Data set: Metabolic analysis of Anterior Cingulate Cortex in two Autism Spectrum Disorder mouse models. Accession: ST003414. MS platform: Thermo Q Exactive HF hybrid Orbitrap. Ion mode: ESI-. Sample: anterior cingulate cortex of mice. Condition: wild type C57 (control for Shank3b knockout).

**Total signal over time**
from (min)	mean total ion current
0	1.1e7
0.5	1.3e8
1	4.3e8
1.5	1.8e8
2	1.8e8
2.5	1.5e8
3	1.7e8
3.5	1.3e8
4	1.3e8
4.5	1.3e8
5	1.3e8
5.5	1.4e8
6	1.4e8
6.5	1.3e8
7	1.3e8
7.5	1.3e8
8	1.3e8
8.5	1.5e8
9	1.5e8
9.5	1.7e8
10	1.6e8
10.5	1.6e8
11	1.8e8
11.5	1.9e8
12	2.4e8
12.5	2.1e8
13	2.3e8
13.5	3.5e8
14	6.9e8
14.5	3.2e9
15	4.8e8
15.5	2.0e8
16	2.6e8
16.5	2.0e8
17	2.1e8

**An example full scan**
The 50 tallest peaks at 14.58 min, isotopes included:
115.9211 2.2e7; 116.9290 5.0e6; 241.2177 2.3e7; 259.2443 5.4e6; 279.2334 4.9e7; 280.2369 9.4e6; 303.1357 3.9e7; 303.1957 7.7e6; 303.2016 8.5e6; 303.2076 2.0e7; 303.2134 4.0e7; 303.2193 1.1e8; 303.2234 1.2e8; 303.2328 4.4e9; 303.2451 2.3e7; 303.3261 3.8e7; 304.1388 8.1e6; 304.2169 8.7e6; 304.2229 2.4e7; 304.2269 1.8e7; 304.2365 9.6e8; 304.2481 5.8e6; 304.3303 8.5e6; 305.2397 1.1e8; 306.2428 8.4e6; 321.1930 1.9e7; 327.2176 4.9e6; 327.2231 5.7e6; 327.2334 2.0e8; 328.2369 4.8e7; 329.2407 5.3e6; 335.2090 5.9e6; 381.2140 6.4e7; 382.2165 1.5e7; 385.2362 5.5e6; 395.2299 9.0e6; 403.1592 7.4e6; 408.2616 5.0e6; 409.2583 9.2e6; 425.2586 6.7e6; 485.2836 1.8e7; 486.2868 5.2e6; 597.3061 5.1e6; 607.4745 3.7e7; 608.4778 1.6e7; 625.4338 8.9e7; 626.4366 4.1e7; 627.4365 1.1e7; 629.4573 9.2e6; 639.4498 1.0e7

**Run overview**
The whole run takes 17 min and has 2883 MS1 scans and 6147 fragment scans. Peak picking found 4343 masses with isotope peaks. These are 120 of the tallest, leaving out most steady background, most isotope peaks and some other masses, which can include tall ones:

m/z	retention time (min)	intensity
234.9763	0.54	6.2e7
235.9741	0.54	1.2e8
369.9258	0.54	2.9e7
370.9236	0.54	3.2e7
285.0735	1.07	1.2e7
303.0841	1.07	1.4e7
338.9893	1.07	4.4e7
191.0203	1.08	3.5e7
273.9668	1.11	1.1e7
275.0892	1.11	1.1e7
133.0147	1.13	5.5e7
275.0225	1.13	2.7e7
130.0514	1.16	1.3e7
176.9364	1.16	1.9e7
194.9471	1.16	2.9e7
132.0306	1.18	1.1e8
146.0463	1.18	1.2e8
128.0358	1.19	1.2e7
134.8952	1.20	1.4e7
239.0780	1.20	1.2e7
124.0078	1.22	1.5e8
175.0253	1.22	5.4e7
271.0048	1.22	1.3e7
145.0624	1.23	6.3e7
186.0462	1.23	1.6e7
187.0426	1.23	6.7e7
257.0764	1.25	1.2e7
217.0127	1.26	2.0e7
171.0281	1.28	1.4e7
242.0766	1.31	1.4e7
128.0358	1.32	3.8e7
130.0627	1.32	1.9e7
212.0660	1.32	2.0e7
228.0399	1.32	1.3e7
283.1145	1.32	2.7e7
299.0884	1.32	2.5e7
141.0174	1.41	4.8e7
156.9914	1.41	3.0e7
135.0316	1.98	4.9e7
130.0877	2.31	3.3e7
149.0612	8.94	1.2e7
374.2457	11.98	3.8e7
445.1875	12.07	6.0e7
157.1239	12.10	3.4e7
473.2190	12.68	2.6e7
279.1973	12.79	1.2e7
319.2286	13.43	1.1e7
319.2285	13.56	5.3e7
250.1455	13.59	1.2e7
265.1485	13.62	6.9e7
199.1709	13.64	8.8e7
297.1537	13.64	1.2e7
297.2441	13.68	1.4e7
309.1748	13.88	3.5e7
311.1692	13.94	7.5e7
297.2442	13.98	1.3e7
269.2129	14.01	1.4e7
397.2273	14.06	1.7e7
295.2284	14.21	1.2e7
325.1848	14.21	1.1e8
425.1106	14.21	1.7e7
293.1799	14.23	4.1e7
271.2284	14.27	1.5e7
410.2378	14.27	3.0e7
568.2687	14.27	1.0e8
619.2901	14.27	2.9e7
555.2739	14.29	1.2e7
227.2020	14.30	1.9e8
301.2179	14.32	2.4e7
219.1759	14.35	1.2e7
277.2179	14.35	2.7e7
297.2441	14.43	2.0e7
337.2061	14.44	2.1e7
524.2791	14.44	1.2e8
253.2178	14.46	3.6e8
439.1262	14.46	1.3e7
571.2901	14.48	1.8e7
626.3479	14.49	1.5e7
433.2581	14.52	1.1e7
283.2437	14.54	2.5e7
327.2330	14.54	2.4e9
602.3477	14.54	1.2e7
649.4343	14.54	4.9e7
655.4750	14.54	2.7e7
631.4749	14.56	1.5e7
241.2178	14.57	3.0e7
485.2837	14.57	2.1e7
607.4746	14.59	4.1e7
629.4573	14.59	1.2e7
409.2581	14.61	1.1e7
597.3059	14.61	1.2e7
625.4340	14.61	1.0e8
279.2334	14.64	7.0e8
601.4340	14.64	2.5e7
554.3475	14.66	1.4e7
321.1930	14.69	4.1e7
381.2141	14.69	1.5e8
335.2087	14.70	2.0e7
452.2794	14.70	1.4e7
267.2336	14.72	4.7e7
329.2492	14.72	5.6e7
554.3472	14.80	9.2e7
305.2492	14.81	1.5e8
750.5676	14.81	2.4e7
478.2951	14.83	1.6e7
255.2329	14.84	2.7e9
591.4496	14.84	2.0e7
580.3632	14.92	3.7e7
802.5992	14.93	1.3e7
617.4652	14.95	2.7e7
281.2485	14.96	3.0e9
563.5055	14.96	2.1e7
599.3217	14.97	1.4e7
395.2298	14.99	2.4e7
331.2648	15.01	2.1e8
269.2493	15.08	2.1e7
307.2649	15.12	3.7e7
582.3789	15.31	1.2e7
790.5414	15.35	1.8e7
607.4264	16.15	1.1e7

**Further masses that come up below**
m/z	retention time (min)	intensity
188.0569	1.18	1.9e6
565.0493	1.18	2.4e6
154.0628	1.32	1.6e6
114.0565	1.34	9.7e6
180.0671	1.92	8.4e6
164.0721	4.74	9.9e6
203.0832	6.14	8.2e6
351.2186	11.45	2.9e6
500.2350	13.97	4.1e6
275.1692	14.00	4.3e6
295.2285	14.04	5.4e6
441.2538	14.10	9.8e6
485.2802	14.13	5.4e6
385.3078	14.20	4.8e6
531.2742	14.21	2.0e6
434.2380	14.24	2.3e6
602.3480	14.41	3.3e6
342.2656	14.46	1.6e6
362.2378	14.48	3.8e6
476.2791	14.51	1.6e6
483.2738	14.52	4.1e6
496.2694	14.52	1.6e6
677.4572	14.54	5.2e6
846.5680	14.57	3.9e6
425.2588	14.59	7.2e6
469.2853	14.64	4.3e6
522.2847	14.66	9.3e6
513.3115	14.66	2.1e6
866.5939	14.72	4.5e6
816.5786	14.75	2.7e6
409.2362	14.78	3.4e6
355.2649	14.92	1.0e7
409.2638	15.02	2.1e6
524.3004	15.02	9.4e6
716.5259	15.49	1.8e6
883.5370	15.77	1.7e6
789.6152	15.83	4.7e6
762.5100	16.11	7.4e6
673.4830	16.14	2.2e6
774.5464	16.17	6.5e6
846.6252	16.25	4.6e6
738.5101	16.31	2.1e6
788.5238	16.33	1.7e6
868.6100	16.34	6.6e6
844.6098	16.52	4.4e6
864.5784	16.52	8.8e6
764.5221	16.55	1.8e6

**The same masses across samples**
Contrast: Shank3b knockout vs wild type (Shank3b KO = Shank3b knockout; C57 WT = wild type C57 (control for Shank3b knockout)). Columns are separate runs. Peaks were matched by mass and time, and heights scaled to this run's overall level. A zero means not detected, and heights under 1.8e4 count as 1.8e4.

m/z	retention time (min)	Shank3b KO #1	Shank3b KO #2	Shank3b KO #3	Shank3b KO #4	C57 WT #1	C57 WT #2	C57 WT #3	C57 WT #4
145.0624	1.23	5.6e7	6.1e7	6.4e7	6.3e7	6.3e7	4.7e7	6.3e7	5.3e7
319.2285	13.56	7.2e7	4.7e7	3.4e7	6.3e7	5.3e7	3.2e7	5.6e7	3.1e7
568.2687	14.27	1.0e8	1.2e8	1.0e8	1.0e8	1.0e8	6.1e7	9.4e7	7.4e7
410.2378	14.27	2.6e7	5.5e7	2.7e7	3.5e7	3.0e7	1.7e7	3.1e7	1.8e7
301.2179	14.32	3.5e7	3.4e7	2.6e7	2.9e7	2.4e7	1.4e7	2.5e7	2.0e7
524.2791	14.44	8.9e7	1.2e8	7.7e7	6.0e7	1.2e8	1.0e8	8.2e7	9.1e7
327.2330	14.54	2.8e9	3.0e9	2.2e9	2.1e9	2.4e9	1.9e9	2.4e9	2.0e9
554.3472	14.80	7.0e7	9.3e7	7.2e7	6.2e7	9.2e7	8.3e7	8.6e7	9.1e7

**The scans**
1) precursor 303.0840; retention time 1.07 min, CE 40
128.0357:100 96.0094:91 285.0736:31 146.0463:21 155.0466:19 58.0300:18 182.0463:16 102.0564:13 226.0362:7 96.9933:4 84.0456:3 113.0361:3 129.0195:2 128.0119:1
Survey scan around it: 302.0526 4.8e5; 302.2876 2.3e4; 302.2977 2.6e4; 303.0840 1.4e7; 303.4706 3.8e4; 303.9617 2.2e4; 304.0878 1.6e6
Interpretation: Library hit: spaglumic acid; C11H16N2O8; [M-H]-; CC(=O)NC(CC(=O)O)C(=O)NC(CCC(=O)O)C(=O)O.
Fragment ions:
58.0300: C2H4NO-
84.0456: C4H6NO-
96.0094: C4H2NO2-
96.9933: C4HO3-
102.0564: C4H8NO2-
113.0361: C4H5N2O2- (loss of C7H10O6)
128.0357: C5H6NO3- from *C(CC(=O)O)NC(C)=O
129.0195: C5H5O4- from *C(CCC(=O)O)C(=O)O
146.0463: C5H8NO4- from *NC(CCC(=O)O)C(=O)O
155.0466: C6H7N2O3- (loss of C5H8O5)
182.0463: C8H8NO4- (loss of C3H7NO4)
226.0362: C9H8NO6- (loss of C2H7NO2)
285.0736: C11H13N2O7- (loss of H2O)

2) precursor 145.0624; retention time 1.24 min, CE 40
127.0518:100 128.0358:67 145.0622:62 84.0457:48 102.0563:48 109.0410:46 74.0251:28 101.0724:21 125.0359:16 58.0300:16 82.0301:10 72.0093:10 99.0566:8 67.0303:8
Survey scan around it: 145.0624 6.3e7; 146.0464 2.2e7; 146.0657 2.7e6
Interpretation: C5H10N2O3, seen as [M-H]-. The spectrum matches Glutamine, NC(=O)CCC(N)C(=O)O (MSI level 2). (Organic acids and derivatives > Carboxylic acids and derivatives).
Fragment ions:
58.0300: C2H4NO- (loss of C3H5NO2)
67.0303: C3H3N2- (loss of C2H6O3)
72.0093: C2H2NO2- (loss of C3H7NO)
74.0251: C2H4NO2- glycinate
82.0301: C4H4NO- (loss of CH5NO2)
84.0457: C4H6NO- (loss of CH3NO2)
99.0566: C4H7N2O- (loss of CH2O2)
101.0724: C4H9N2O- (loss of CO2)
102.0563: C4H8NO2- (loss of HNCO)
109.0410: C5H5N2O- (loss of 2 H2O)
127.0518: C5H7N2O2- (loss of H2O)
128.0358: C5H6NO3- (loss of NH3)
145.0622: C5H9N2O3- (precursor)

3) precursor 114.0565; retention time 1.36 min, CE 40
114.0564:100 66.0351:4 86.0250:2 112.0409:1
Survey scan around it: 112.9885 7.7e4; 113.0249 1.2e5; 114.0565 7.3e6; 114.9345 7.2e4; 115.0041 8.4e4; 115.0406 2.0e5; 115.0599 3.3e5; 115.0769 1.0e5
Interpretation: Tentatively Proline, O=C(O)C1CCCN1 or a related isomer (C5H9NO2, [M-H]-).
Possible structures for C5H9NO2 [M-H]- (probability):
48% Proline, O=C(O)C1CCCN1
52% none of these
Fragment ions:
66.0351: C4H4N- (loss of CH4O2)
86.0250: C3H4NO2- (loss of C2H4)
114.0564: C5H8NO2- (precursor)

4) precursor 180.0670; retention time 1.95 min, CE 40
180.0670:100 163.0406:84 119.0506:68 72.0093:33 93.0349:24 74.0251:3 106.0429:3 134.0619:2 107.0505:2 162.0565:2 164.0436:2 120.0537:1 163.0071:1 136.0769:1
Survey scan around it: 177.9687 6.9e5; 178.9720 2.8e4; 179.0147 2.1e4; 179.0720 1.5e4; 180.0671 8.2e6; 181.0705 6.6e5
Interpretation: Neutral formula C9H11NO3 ([M-H]-); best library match Tyrosine, SMILES NC(Cc1ccc(O)cc1)C(=O)O. Compound class: Organic acids and derivatives / Carboxylic acids and derivatives.
Fragment ions:
72.0093: C2H2NO2- (loss of C7H8O)
74.0251: C2H4NO2- glycinate
93.0349: C6H5O- from *c1ccc(O)cc1
107.0505: C7H7O- from *Cc1ccc(O)cc1
119.0506: C8H7O- (loss of CH3NO2)
134.0619: C8H8NO- (loss of CH2O2)
136.0769: C8H10NO- (loss of CO2)
162.0565: C9H8NO2- (loss of H2O)
163.0406: C9H7O3- (loss of NH3)
180.0670: C9H10NO3- (precursor)

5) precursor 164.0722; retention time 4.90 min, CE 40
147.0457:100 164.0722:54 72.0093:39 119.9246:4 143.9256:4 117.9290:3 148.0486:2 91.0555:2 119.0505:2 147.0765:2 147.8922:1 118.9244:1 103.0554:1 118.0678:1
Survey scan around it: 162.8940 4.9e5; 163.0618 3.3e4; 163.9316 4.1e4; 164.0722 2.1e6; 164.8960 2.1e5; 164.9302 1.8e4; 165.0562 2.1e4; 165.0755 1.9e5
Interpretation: C9H11NO2, seen as [M-H]-; assigned to Phenylalanine, NC(Cc1ccccc1)C(=O)O. Likely class: Carboxylic acids and derivatives.
Possible structures for C9H11NO2 [M-H]- (probability):
96% Phenylalanine, NC(Cc1ccccc1)C(=O)O
4% none of these
Fragment ions:
72.0093: C2H2NO2- (loss of C7H8)
147.0457: C9H7O2- (loss of NH3)
164.0722: C9H10NO2- (precursor)

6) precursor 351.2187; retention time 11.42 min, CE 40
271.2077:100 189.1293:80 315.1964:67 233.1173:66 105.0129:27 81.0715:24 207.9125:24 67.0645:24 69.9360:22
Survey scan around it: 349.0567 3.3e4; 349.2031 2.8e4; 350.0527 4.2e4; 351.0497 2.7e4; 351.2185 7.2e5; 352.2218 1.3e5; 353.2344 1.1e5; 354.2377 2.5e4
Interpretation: Likely Prostaglandin E2, CCCCCC(O)C=CC1C(O)CC(=O)C1CC=CCCCC(=O)O or a close isomer (C20H32O5, [M-H]-).

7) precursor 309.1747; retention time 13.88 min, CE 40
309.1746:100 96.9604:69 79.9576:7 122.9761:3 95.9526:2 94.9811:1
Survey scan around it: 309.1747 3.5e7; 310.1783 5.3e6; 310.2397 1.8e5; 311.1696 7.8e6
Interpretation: Likely C12-ae1s (tentative), CCCCCCCCCCCCOCCOS(=O)(=O)O or a close isomer (C14H30O5S, [M-H]-). Likely class: Organic sulfuric acids and derivatives.
Fragment ions:
96.9604: HO4S-
122.9761: C2H3O4S- (loss of C12H26O)
309.1746: C14H29O5S- (precursor)

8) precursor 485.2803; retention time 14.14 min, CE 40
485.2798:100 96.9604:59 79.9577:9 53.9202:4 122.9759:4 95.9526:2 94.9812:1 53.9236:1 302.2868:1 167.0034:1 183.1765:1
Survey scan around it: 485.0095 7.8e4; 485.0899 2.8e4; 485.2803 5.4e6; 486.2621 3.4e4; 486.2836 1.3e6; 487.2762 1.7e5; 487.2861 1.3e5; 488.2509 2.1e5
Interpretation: Tentatively C12-alkyl-5-ethoxy-sulfate, CCCCCCCCCCCCOCCOCCOCCOCCOCCOS(=O)(=O)O or a related isomer (C22H46O9S, [M-H]-).
Fragment ions:
96.9604: HO4S-
122.9759: C2H3O4S-
485.2798: C22H45O9S- (precursor)

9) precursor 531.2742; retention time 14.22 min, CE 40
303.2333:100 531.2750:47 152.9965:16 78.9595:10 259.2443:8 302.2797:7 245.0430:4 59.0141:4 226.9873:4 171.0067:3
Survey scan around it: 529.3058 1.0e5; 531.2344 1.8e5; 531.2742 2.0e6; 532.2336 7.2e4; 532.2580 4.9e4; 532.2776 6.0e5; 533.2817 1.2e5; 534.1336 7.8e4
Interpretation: Level 3: LPG 20:4 | C26H45O9P | [M-H]-.
Fragment ions:
59.0141: C2H3O2-
78.9595: O3P-
152.9965: C3H6O5P-
245.0430: C6H14O8P-
259.2443: C19H31-
303.2333: C20H31O2-
531.2750: C26H44O9P- (precursor)

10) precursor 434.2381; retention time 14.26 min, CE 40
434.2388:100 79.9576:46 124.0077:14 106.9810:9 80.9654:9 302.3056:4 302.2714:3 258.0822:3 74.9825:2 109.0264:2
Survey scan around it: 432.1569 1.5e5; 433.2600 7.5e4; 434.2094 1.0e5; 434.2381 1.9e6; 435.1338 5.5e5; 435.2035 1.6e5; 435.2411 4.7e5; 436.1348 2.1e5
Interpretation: Tentatively the lipid FA 22:6 amide of taurine (C24H37NO4S, [M-H]-).
Fragment ions:
80.9654: HO3S-
106.9810: C2H3O3S-
124.0077: C2H6NO3S-
258.0822: C11H16NO4S- (loss of C13H20)
434.2388: C24H36NO4S- (precursor)

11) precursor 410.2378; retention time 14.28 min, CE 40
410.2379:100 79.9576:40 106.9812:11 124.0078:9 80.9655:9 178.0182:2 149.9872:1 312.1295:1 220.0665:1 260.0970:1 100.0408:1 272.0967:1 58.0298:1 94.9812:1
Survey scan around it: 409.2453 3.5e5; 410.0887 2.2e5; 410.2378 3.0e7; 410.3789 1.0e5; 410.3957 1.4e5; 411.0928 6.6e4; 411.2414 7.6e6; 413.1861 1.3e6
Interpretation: Tentatively the lipid FA 20:4 amide of taurine (C22H37NO4S, [M-H]-).
Fragment ions:
80.9655: HO3S-
106.9812: C2H3O3S-
124.0078: C2H6NO3S-
410.2379: C22H36NO4S- (precursor)

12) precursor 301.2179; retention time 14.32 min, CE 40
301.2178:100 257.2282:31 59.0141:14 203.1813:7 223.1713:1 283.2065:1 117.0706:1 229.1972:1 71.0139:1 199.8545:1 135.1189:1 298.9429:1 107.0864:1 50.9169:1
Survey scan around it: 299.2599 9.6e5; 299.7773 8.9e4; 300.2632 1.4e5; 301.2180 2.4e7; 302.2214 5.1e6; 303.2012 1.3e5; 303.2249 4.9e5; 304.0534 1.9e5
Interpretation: Lipid FA 20:5 (C20H30O2, [M-H]-); chains and positions are not fixed.
Fragment ions:
59.0141: C2H3O2-
117.0706: C9H9- (loss of C11H20O2)
203.1813: C15H23- (loss of C5H6O2)
223.1713: C14H23O2- (loss of C6H6)
257.2282: C19H29- (loss of CO2)
301.2178: C20H29O2- (precursor)

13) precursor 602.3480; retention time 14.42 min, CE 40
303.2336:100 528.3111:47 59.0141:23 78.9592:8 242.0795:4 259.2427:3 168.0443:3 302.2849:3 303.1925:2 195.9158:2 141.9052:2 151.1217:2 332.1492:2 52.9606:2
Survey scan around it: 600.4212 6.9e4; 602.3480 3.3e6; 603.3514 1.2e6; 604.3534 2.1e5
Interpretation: Likely the lipid LPC 20:4 (C28H50NO7P, [M+CH3COO]-).
Fragment ions:
59.0141: C2H3O2-
78.9592: O3P-
303.2336: C20H31O2-
528.3111: C27H47NO7P- (loss of C3H6O2)

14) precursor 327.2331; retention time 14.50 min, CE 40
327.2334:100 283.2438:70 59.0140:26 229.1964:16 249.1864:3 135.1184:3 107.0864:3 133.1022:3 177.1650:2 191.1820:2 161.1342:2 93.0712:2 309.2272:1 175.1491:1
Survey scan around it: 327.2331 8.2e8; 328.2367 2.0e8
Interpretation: Lipid FA 22:6 (C22H32O2, [M-H]-); chains and positions are not fixed.
Fragment ions:
59.0140: C2H3O2-
229.1964: C17H25- (loss of C5H6O2)
283.2438: C21H31- (loss of CO2)
327.2334: C22H31O2- (precursor)

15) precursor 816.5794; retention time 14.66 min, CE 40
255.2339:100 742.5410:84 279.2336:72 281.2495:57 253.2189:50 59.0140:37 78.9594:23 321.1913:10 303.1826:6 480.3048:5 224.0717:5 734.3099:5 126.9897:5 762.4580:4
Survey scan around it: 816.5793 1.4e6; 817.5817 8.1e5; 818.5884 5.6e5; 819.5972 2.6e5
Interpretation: Fragments are those of a phosphatidylcholine. Mass fits PC 34:2, C42H80NO8P, as [M+CH3COO]-.
Fragment ions:
59.0140: C2H3O2-
78.9594: O3P-
224.0717: C14H10NO2-
253.2189: C16H29O2-
255.2339: C16H31O2-
279.2336: C18H31O2-
281.2495: C18H33O2-
303.1826: C15H27O6-
742.5410: C41H77NO8P- (loss of C3H6O2)

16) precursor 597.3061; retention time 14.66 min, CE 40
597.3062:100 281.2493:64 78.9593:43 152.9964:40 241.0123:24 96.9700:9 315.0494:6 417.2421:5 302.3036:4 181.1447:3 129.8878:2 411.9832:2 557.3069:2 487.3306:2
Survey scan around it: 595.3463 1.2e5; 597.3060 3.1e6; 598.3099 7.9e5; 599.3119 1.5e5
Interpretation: LPI 18:1, C27H51O12P, [M-H]-; lysophosphatidylinositol by its class-specific fragments.
Fragment ions:
78.9593: O3P-
96.9700: H2O4P-
152.9964: C3H6O5P-
241.0123: C6H10O8P-
281.2493: C18H33O2-
315.0494: C9H16O10P-
417.2421: C21H38O6P- (loss of C6H12O6)
597.3062: C27H50O12P- (precursor)

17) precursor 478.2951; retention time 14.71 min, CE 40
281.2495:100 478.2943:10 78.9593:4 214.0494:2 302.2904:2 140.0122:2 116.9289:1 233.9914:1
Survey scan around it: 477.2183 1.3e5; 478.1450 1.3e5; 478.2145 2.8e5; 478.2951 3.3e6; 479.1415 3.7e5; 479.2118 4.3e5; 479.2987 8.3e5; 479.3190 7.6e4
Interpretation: [M-H]- of LPE 18:1, C23H46NO7P (rule-based lipid annotation).
Fragment ions:
281.2495: C18H33O2- (loss of C5H12NO5P)
478.2943: C23H45NO7P- (precursor)

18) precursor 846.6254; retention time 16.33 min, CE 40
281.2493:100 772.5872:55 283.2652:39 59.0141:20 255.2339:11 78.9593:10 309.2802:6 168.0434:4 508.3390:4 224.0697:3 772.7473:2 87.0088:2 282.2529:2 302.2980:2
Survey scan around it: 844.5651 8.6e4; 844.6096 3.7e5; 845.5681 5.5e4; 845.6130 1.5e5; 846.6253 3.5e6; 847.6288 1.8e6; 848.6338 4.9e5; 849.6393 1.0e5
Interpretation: phosphatidylcholine; PC 18:0_18:1; C44H86NO8P; [M+CH3COO]-.
Fragment ions:
59.0141: C2H3O2-
78.9593: O3P-
168.0434: C4H11NO4P-
255.2339: C16H31O2-
281.2493: C18H33O2-
283.2652: C18H35O2-
309.2802: C20H37O2-
772.5872: C43H83NO8P- (loss of C3H6O2)

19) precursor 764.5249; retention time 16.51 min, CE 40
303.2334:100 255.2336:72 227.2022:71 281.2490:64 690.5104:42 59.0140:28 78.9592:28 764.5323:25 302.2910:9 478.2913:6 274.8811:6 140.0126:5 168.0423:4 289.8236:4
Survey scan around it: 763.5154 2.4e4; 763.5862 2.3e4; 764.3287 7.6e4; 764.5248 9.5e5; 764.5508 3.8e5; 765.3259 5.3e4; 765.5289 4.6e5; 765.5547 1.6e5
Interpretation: Lipid: PE 18:1_20:4 (C43H76NO8P, [M-H]-).
Fragment ions:
59.0140: C2H3O2-
78.9592: O3P-
140.0126: C2H7NO4P-
227.2022: C14H27O2-
255.2336: C16H31O2-
281.2490: C18H33O2-
303.2334: C20H31O2-
764.5323: C43H75NO8P- (precursor)

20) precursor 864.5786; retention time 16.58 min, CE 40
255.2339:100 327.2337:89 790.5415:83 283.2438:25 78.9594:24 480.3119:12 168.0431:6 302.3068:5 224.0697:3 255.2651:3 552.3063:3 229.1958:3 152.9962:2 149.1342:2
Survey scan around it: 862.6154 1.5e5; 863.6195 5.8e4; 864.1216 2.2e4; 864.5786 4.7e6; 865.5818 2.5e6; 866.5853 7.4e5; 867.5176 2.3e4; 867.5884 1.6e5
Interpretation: [M+CH3COO]- of PC 16:0_22:6, C46H80NO8P (rule-based lipid annotation).
Fragment ions:
78.9594: O3P-
168.0431: C4H11NO4P-
255.2339: C16H31O2-
283.2438: C21H31-
302.3068: C18H40NO2-
327.2337: C22H31O2-
790.5415: C45H77NO8P- (loss of C3H6O2)

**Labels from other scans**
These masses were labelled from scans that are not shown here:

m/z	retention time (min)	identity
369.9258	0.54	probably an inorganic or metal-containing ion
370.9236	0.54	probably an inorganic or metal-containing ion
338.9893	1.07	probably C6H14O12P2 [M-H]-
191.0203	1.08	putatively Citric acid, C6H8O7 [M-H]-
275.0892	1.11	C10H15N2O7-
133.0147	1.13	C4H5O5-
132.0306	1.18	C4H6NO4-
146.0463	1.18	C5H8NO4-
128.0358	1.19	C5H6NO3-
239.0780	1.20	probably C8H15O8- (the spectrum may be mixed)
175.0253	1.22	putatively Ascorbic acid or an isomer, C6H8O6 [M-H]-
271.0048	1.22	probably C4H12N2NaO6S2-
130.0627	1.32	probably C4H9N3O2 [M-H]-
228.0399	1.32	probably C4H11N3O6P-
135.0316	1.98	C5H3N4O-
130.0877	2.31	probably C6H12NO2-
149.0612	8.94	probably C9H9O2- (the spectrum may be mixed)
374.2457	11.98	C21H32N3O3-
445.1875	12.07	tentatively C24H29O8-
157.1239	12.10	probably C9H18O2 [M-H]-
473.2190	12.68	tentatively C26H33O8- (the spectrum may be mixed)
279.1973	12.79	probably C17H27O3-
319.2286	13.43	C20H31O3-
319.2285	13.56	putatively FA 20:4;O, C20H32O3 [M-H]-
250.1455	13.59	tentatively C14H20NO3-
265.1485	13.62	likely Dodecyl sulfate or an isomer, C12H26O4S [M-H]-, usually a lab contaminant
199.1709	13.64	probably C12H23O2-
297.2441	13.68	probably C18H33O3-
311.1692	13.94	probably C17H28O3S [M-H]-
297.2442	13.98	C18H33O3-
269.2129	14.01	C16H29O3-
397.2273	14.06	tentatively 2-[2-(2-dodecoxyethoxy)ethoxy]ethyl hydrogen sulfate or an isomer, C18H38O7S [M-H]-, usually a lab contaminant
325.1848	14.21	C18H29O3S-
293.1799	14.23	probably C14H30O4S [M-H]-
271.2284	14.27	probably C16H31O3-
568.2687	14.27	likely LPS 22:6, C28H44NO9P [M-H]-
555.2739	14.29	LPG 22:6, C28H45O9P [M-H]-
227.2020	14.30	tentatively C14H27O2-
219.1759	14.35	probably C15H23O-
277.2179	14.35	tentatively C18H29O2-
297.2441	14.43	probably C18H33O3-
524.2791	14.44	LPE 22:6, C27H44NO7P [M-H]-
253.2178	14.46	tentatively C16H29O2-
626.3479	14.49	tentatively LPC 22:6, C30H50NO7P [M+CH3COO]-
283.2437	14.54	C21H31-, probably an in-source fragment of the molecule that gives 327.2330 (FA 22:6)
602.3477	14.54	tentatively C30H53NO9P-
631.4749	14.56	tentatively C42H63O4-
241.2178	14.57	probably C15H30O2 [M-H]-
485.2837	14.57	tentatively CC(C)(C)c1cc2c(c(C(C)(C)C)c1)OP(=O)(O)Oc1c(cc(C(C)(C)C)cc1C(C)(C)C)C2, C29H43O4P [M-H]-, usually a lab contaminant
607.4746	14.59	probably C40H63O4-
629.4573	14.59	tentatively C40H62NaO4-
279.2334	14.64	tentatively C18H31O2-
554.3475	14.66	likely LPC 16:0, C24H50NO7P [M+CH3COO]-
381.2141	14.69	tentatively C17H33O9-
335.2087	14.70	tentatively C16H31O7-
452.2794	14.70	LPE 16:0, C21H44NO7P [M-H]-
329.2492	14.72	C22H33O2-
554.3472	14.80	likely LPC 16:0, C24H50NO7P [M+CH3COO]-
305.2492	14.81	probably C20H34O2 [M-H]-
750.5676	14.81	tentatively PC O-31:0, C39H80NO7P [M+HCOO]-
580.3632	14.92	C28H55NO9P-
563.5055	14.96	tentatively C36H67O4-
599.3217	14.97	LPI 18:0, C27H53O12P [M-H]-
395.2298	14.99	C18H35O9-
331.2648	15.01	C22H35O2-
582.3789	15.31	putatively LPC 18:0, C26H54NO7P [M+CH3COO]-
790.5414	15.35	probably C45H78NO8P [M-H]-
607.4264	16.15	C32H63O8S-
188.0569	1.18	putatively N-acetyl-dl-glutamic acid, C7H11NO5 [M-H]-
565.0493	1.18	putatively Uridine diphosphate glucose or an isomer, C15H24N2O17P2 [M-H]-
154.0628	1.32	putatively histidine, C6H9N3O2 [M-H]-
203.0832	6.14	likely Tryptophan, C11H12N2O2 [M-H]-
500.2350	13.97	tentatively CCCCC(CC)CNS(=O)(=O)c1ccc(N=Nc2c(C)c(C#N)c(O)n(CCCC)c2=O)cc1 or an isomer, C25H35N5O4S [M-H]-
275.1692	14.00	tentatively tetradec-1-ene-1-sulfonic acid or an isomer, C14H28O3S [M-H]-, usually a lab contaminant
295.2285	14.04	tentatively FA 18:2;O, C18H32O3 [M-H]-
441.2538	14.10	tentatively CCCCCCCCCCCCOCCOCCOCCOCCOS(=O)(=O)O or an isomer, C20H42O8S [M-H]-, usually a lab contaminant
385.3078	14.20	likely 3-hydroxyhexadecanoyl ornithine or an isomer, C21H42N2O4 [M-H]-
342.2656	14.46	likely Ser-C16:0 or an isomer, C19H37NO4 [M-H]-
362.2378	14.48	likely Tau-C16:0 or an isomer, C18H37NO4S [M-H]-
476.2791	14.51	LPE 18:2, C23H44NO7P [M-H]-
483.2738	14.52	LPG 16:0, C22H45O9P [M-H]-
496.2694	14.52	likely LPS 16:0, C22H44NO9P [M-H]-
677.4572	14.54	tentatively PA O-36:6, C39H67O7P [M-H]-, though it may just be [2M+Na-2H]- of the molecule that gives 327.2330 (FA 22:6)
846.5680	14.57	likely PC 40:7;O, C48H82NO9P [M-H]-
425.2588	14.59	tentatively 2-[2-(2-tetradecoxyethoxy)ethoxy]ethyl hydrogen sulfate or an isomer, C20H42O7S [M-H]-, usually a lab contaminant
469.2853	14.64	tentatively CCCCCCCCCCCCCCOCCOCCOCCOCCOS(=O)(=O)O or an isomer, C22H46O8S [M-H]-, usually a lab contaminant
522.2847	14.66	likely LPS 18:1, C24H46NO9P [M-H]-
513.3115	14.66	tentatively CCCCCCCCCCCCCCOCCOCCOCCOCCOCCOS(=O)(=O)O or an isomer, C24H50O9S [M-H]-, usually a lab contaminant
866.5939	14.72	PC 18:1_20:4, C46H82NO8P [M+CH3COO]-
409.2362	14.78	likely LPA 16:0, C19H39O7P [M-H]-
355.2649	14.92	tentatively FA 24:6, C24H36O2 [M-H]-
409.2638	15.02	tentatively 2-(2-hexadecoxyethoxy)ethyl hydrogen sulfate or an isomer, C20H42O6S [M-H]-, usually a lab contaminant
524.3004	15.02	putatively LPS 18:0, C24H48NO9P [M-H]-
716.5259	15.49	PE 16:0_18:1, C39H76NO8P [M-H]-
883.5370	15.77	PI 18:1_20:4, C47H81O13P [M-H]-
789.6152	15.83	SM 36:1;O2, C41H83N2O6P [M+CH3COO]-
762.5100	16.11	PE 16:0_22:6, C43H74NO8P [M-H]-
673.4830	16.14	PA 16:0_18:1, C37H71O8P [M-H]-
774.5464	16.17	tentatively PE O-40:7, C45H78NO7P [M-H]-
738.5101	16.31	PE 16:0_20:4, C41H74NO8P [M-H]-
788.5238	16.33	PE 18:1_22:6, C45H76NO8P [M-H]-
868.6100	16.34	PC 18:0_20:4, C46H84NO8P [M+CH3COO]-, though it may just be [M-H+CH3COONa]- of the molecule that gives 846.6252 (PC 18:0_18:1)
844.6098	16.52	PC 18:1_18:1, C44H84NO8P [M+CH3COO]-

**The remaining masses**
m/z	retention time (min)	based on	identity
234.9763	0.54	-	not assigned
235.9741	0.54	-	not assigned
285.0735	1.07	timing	probably [M-H-H2O]- of the molecule that gives 303.0841 (putatively spaglumic acid)
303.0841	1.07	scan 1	putatively spaglumic acid, C11H16N2O8 [M-H]-
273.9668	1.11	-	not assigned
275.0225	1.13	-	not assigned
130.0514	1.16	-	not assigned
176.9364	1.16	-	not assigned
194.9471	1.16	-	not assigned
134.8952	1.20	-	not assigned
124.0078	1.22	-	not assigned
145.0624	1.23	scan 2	putatively Glutamine, C5H10N2O3 [M-H]-
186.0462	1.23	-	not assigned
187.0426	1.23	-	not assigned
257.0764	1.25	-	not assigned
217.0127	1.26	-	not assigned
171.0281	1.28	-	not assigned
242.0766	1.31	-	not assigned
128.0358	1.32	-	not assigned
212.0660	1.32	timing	probably [M-H+CH3COONa]- of the molecule that gives 130.0627 (C4H9N3O2)
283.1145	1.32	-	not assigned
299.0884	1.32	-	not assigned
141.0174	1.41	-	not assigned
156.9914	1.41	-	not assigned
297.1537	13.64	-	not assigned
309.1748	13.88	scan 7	likely C12-ae1s (tentative) or an isomer, C14H30O5S [M-H]-, usually a lab contaminant
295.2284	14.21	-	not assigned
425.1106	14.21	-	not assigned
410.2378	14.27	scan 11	tentatively FA 20:4 amide of taurine, C22H37NO4S [M-H]-
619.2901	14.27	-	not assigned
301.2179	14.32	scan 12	FA 20:5, C20H30O2 [M-H]-
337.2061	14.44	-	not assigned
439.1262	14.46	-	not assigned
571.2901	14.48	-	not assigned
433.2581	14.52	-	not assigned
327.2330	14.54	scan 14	FA 22:6, C22H32O2 [M-H]-
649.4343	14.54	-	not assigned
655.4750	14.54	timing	probably [2M-H]- of the molecule that gives 327.2330 (FA 22:6)
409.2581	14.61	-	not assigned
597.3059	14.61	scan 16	LPI 18:1, C27H51O12P [M-H]-
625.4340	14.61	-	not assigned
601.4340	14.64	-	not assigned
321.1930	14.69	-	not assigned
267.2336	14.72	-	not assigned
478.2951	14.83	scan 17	LPE 18:1, C23H46NO7P [M-H]-
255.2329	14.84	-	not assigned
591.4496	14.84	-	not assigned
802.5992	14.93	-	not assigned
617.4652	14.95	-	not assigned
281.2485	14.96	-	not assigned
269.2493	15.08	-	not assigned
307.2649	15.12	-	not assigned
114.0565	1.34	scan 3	tentatively Proline or an isomer, C5H9NO2 [M-H]-
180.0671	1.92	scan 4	putatively Tyrosine, C9H11NO3 [M-H]-
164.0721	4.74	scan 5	Phenylalanine, C9H11NO2 [M-H]-
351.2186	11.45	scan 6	likely Prostaglandin E2 or an isomer, C20H32O5 [M-H]-
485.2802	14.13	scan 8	tentatively C12-alkyl-5-ethoxy-sulfate or an isomer, C22H46O9S [M-H]-, usually a lab contaminant
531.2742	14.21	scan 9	LPG 20:4, C26H45O9P [M-H]-
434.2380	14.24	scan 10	tentatively FA 22:6 amide of taurine, C24H37NO4S [M-H]-
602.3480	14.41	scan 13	likely LPC 20:4, C28H50NO7P [M+CH3COO]-
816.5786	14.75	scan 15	PC 34:2, C42H80NO8P [M+CH3COO]-
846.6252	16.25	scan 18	PC 18:0_18:1, C44H86NO8P [M+CH3COO]-
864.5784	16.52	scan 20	PC 16:0_22:6, C46H80NO8P [M+CH3COO]-
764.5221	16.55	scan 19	PE 18:1_20:4, C43H76NO8P [M-H]-

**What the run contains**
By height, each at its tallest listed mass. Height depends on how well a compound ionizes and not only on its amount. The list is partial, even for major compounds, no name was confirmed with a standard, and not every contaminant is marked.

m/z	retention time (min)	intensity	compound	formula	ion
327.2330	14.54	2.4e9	FA 22:6	C22H32O2	[M-H]-
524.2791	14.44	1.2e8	LPE 22:6	C27H44NO7P	[M-H]-
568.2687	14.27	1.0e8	likely LPS 22:6	C28H44NO9P	[M-H]-
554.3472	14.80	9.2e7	likely LPC 16:0	C24H50NO7P	[M+CH3COO]-
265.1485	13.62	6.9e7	likely Dodecyl sulfate or an isomer, usually a lab contaminant	C12H26O4S	[M-H]-
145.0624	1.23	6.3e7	putatively Glutamine	C5H10N2O3	[M-H]-
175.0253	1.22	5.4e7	putatively Ascorbic acid or an isomer	C6H8O6	[M-H]-
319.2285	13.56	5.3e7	putatively FA 20:4;O	C20H32O3	[M-H]-
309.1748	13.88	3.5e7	likely C12-ae1s (tentative) or an isomer, usually a lab contaminant	C14H30O5S	[M-H]-
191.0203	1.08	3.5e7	putatively Citric acid	C6H8O7	[M-H]-
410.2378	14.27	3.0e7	tentatively FA 20:4 amide of taurine	C22H37NO4S	[M-H]-
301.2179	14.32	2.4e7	FA 20:5	C20H30O2	[M-H]-
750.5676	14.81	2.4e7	tentatively PC O-31:0	C39H80NO7P	[M+HCOO]-
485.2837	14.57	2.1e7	tentatively CC(C)(C)c1cc2c(c(C(C)(C)C)c1)OP(=O)(O)Oc1c(cc(C(C)(C)C)cc1C(C)(C)C)C2, usually a lab contaminant	C29H43O4P	[M-H]-
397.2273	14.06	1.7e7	tentatively 2-[2-(2-dodecoxyethoxy)ethoxy]ethyl hydrogen sulfate or an isomer, usually a lab contaminant	C18H38O7S	[M-H]-
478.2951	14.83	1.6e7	LPE 18:1	C23H46NO7P	[M-H]-
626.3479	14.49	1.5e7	tentatively LPC 22:6	C30H50NO7P	[M+CH3COO]-
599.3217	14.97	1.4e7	LPI 18:0	C27H53O12P	[M-H]-
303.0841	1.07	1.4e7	putatively spaglumic acid	C11H16N2O8	[M-H]-
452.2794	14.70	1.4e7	LPE 16:0	C21H44NO7P	[M-H]-
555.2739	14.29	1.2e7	LPG 22:6	C28H45O9P	[M-H]-
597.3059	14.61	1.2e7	LPI 18:1	C27H51O12P	[M-H]-
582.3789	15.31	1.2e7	putatively LPC 18:0	C26H54NO7P	[M+CH3COO]-
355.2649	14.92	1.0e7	tentatively FA 24:6	C24H36O2	[M-H]-
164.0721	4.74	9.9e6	Phenylalanine	C9H11NO2	[M-H]-
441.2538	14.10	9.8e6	tentatively CCCCCCCCCCCCOCCOCCOCCOCCOS(=O)(=O)O or an isomer, usually a lab contaminant	C20H42O8S	[M-H]-
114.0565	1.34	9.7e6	tentatively Proline or an isomer	C5H9NO2	[M-H]-
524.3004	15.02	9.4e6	putatively LPS 18:0	C24H48NO9P	[M-H]-
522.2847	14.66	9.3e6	likely LPS 18:1	C24H46NO9P	[M-H]-
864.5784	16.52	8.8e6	PC 16:0_22:6	C46H80NO8P	[M+CH3COO]-
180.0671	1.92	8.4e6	putatively Tyrosine	C9H11NO3	[M-H]-
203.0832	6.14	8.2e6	likely Tryptophan	C11H12N2O2	[M-H]-
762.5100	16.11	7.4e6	PE 16:0_22:6	C43H74NO8P	[M-H]-
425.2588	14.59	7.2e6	tentatively 2-[2-(2-tetradecoxyethoxy)ethoxy]ethyl hydrogen sulfate or an isomer, usually a lab contaminant	C20H42O7S	[M-H]-
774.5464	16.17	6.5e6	tentatively PE O-40:7	C45H78NO7P	[M-H]-
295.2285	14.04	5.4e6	tentatively FA 18:2;O	C18H32O3	[M-H]-
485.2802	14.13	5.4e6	tentatively C12-alkyl-5-ethoxy-sulfate or an isomer, usually a lab contaminant	C22H46O9S	[M-H]-
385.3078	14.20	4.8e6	likely 3-hydroxyhexadecanoyl ornithine or an isomer	C21H42N2O4	[M-H]-
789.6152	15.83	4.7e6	SM 36:1;O2	C41H83N2O6P	[M+CH3COO]-
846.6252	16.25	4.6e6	PC 18:0_18:1	C44H86NO8P	[M+CH3COO]-
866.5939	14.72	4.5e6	PC 18:1_20:4	C46H82NO8P	[M+CH3COO]-
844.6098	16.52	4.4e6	PC 18:1_18:1	C44H84NO8P	[M+CH3COO]-
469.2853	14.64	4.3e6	tentatively CCCCCCCCCCCCCCOCCOCCOCCOCCOS(=O)(=O)O or an isomer, usually a lab contaminant	C22H46O8S	[M-H]-
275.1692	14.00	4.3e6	tentatively tetradec-1-ene-1-sulfonic acid or an isomer, usually a lab contaminant	C14H28O3S	[M-H]-
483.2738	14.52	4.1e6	LPG 16:0	C22H45O9P	[M-H]-
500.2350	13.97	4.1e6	tentatively CCCCC(CC)CNS(=O)(=O)c1ccc(N=Nc2c(C)c(C#N)c(O)n(CCCC)c2=O)cc1 or an isomer	C25H35N5O4S	[M-H]-
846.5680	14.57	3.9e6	likely PC 40:7;O	C48H82NO9P	[M-H]-
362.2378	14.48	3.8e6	likely Tau-C16:0 or an isomer	C18H37NO4S	[M-H]-
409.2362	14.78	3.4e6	likely LPA 16:0	C19H39O7P	[M-H]-
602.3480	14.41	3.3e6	likely LPC 20:4	C28H50NO7P	[M+CH3COO]-
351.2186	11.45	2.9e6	likely Prostaglandin E2 or an isomer	C20H32O5	[M-H]-
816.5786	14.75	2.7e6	PC 34:2	C42H80NO8P	[M+CH3COO]-
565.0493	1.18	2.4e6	putatively Uridine diphosphate glucose or an isomer	C15H24N2O17P2	[M-H]-
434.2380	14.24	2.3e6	tentatively FA 22:6 amide of taurine	C24H37NO4S	[M-H]-
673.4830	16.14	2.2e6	PA 16:0_18:1	C37H71O8P	[M-H]-
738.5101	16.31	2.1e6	PE 16:0_20:4	C41H74NO8P	[M-H]-
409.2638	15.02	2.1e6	tentatively 2-(2-hexadecoxyethoxy)ethyl hydrogen sulfate or an isomer, usually a lab contaminant	C20H42O6S	[M-H]-
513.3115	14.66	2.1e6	tentatively CCCCCCCCCCCCCCOCCOCCOCCOCCOCCOS(=O)(=O)O or an isomer, usually a lab contaminant	C24H50O9S	[M-H]-
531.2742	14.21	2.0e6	LPG 20:4	C26H45O9P	[M-H]-
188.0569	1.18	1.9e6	putatively N-acetyl-dl-glutamic acid	C7H11NO5	[M-H]-
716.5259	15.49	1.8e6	PE 16:0_18:1	C39H76NO8P	[M-H]-
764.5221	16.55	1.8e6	PE 18:1_20:4	C43H76NO8P	[M-H]-
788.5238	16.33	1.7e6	PE 18:1_22:6	C45H76NO8P	[M-H]-
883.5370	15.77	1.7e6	PI 18:1_20:4	C47H81O13P	[M-H]-
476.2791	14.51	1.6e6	LPE 18:2	C23H44NO7P	[M-H]-
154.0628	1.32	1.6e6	putatively histidine	C6H9N3O2	[M-H]-
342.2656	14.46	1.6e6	likely Ser-C16:0 or an isomer	C19H37NO4	[M-H]-
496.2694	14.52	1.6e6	likely LPS 16:0	C22H44NO9P	[M-H]-

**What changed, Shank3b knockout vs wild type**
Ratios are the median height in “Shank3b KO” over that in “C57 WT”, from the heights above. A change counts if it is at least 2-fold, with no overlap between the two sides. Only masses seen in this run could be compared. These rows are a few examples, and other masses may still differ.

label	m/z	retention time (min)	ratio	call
FA 20:5, C20H30O2 [M-H]-	301.2179	14.32	1.4	no clear change
putatively FA 20:4;O, C20H32O3 [M-H]-	319.2285	13.56	1.3	no clear change
tentatively FA 20:4 amide of taurine, C22H37NO4S [M-H]-	410.2378	14.27	1.3	no clear change
likely LPS 22:6, C28H44NO9P [M-H]-	568.2687	14.27	1.2	no clear change
FA 22:6, C22H32O2 [M-H]-	327.2330	14.54	1.1	no clear change
putatively Glutamine, C5H10N2O3 [M-H]-	145.0624	1.23	1.1	no clear change
LPE 22:6, C27H44NO7P [M-H]-	524.2791	14.44	0.87	no clear change
likely LPC 16:0, C24H50NO7P [M+CH3COO]-	554.3472	14.80	0.8	no clear change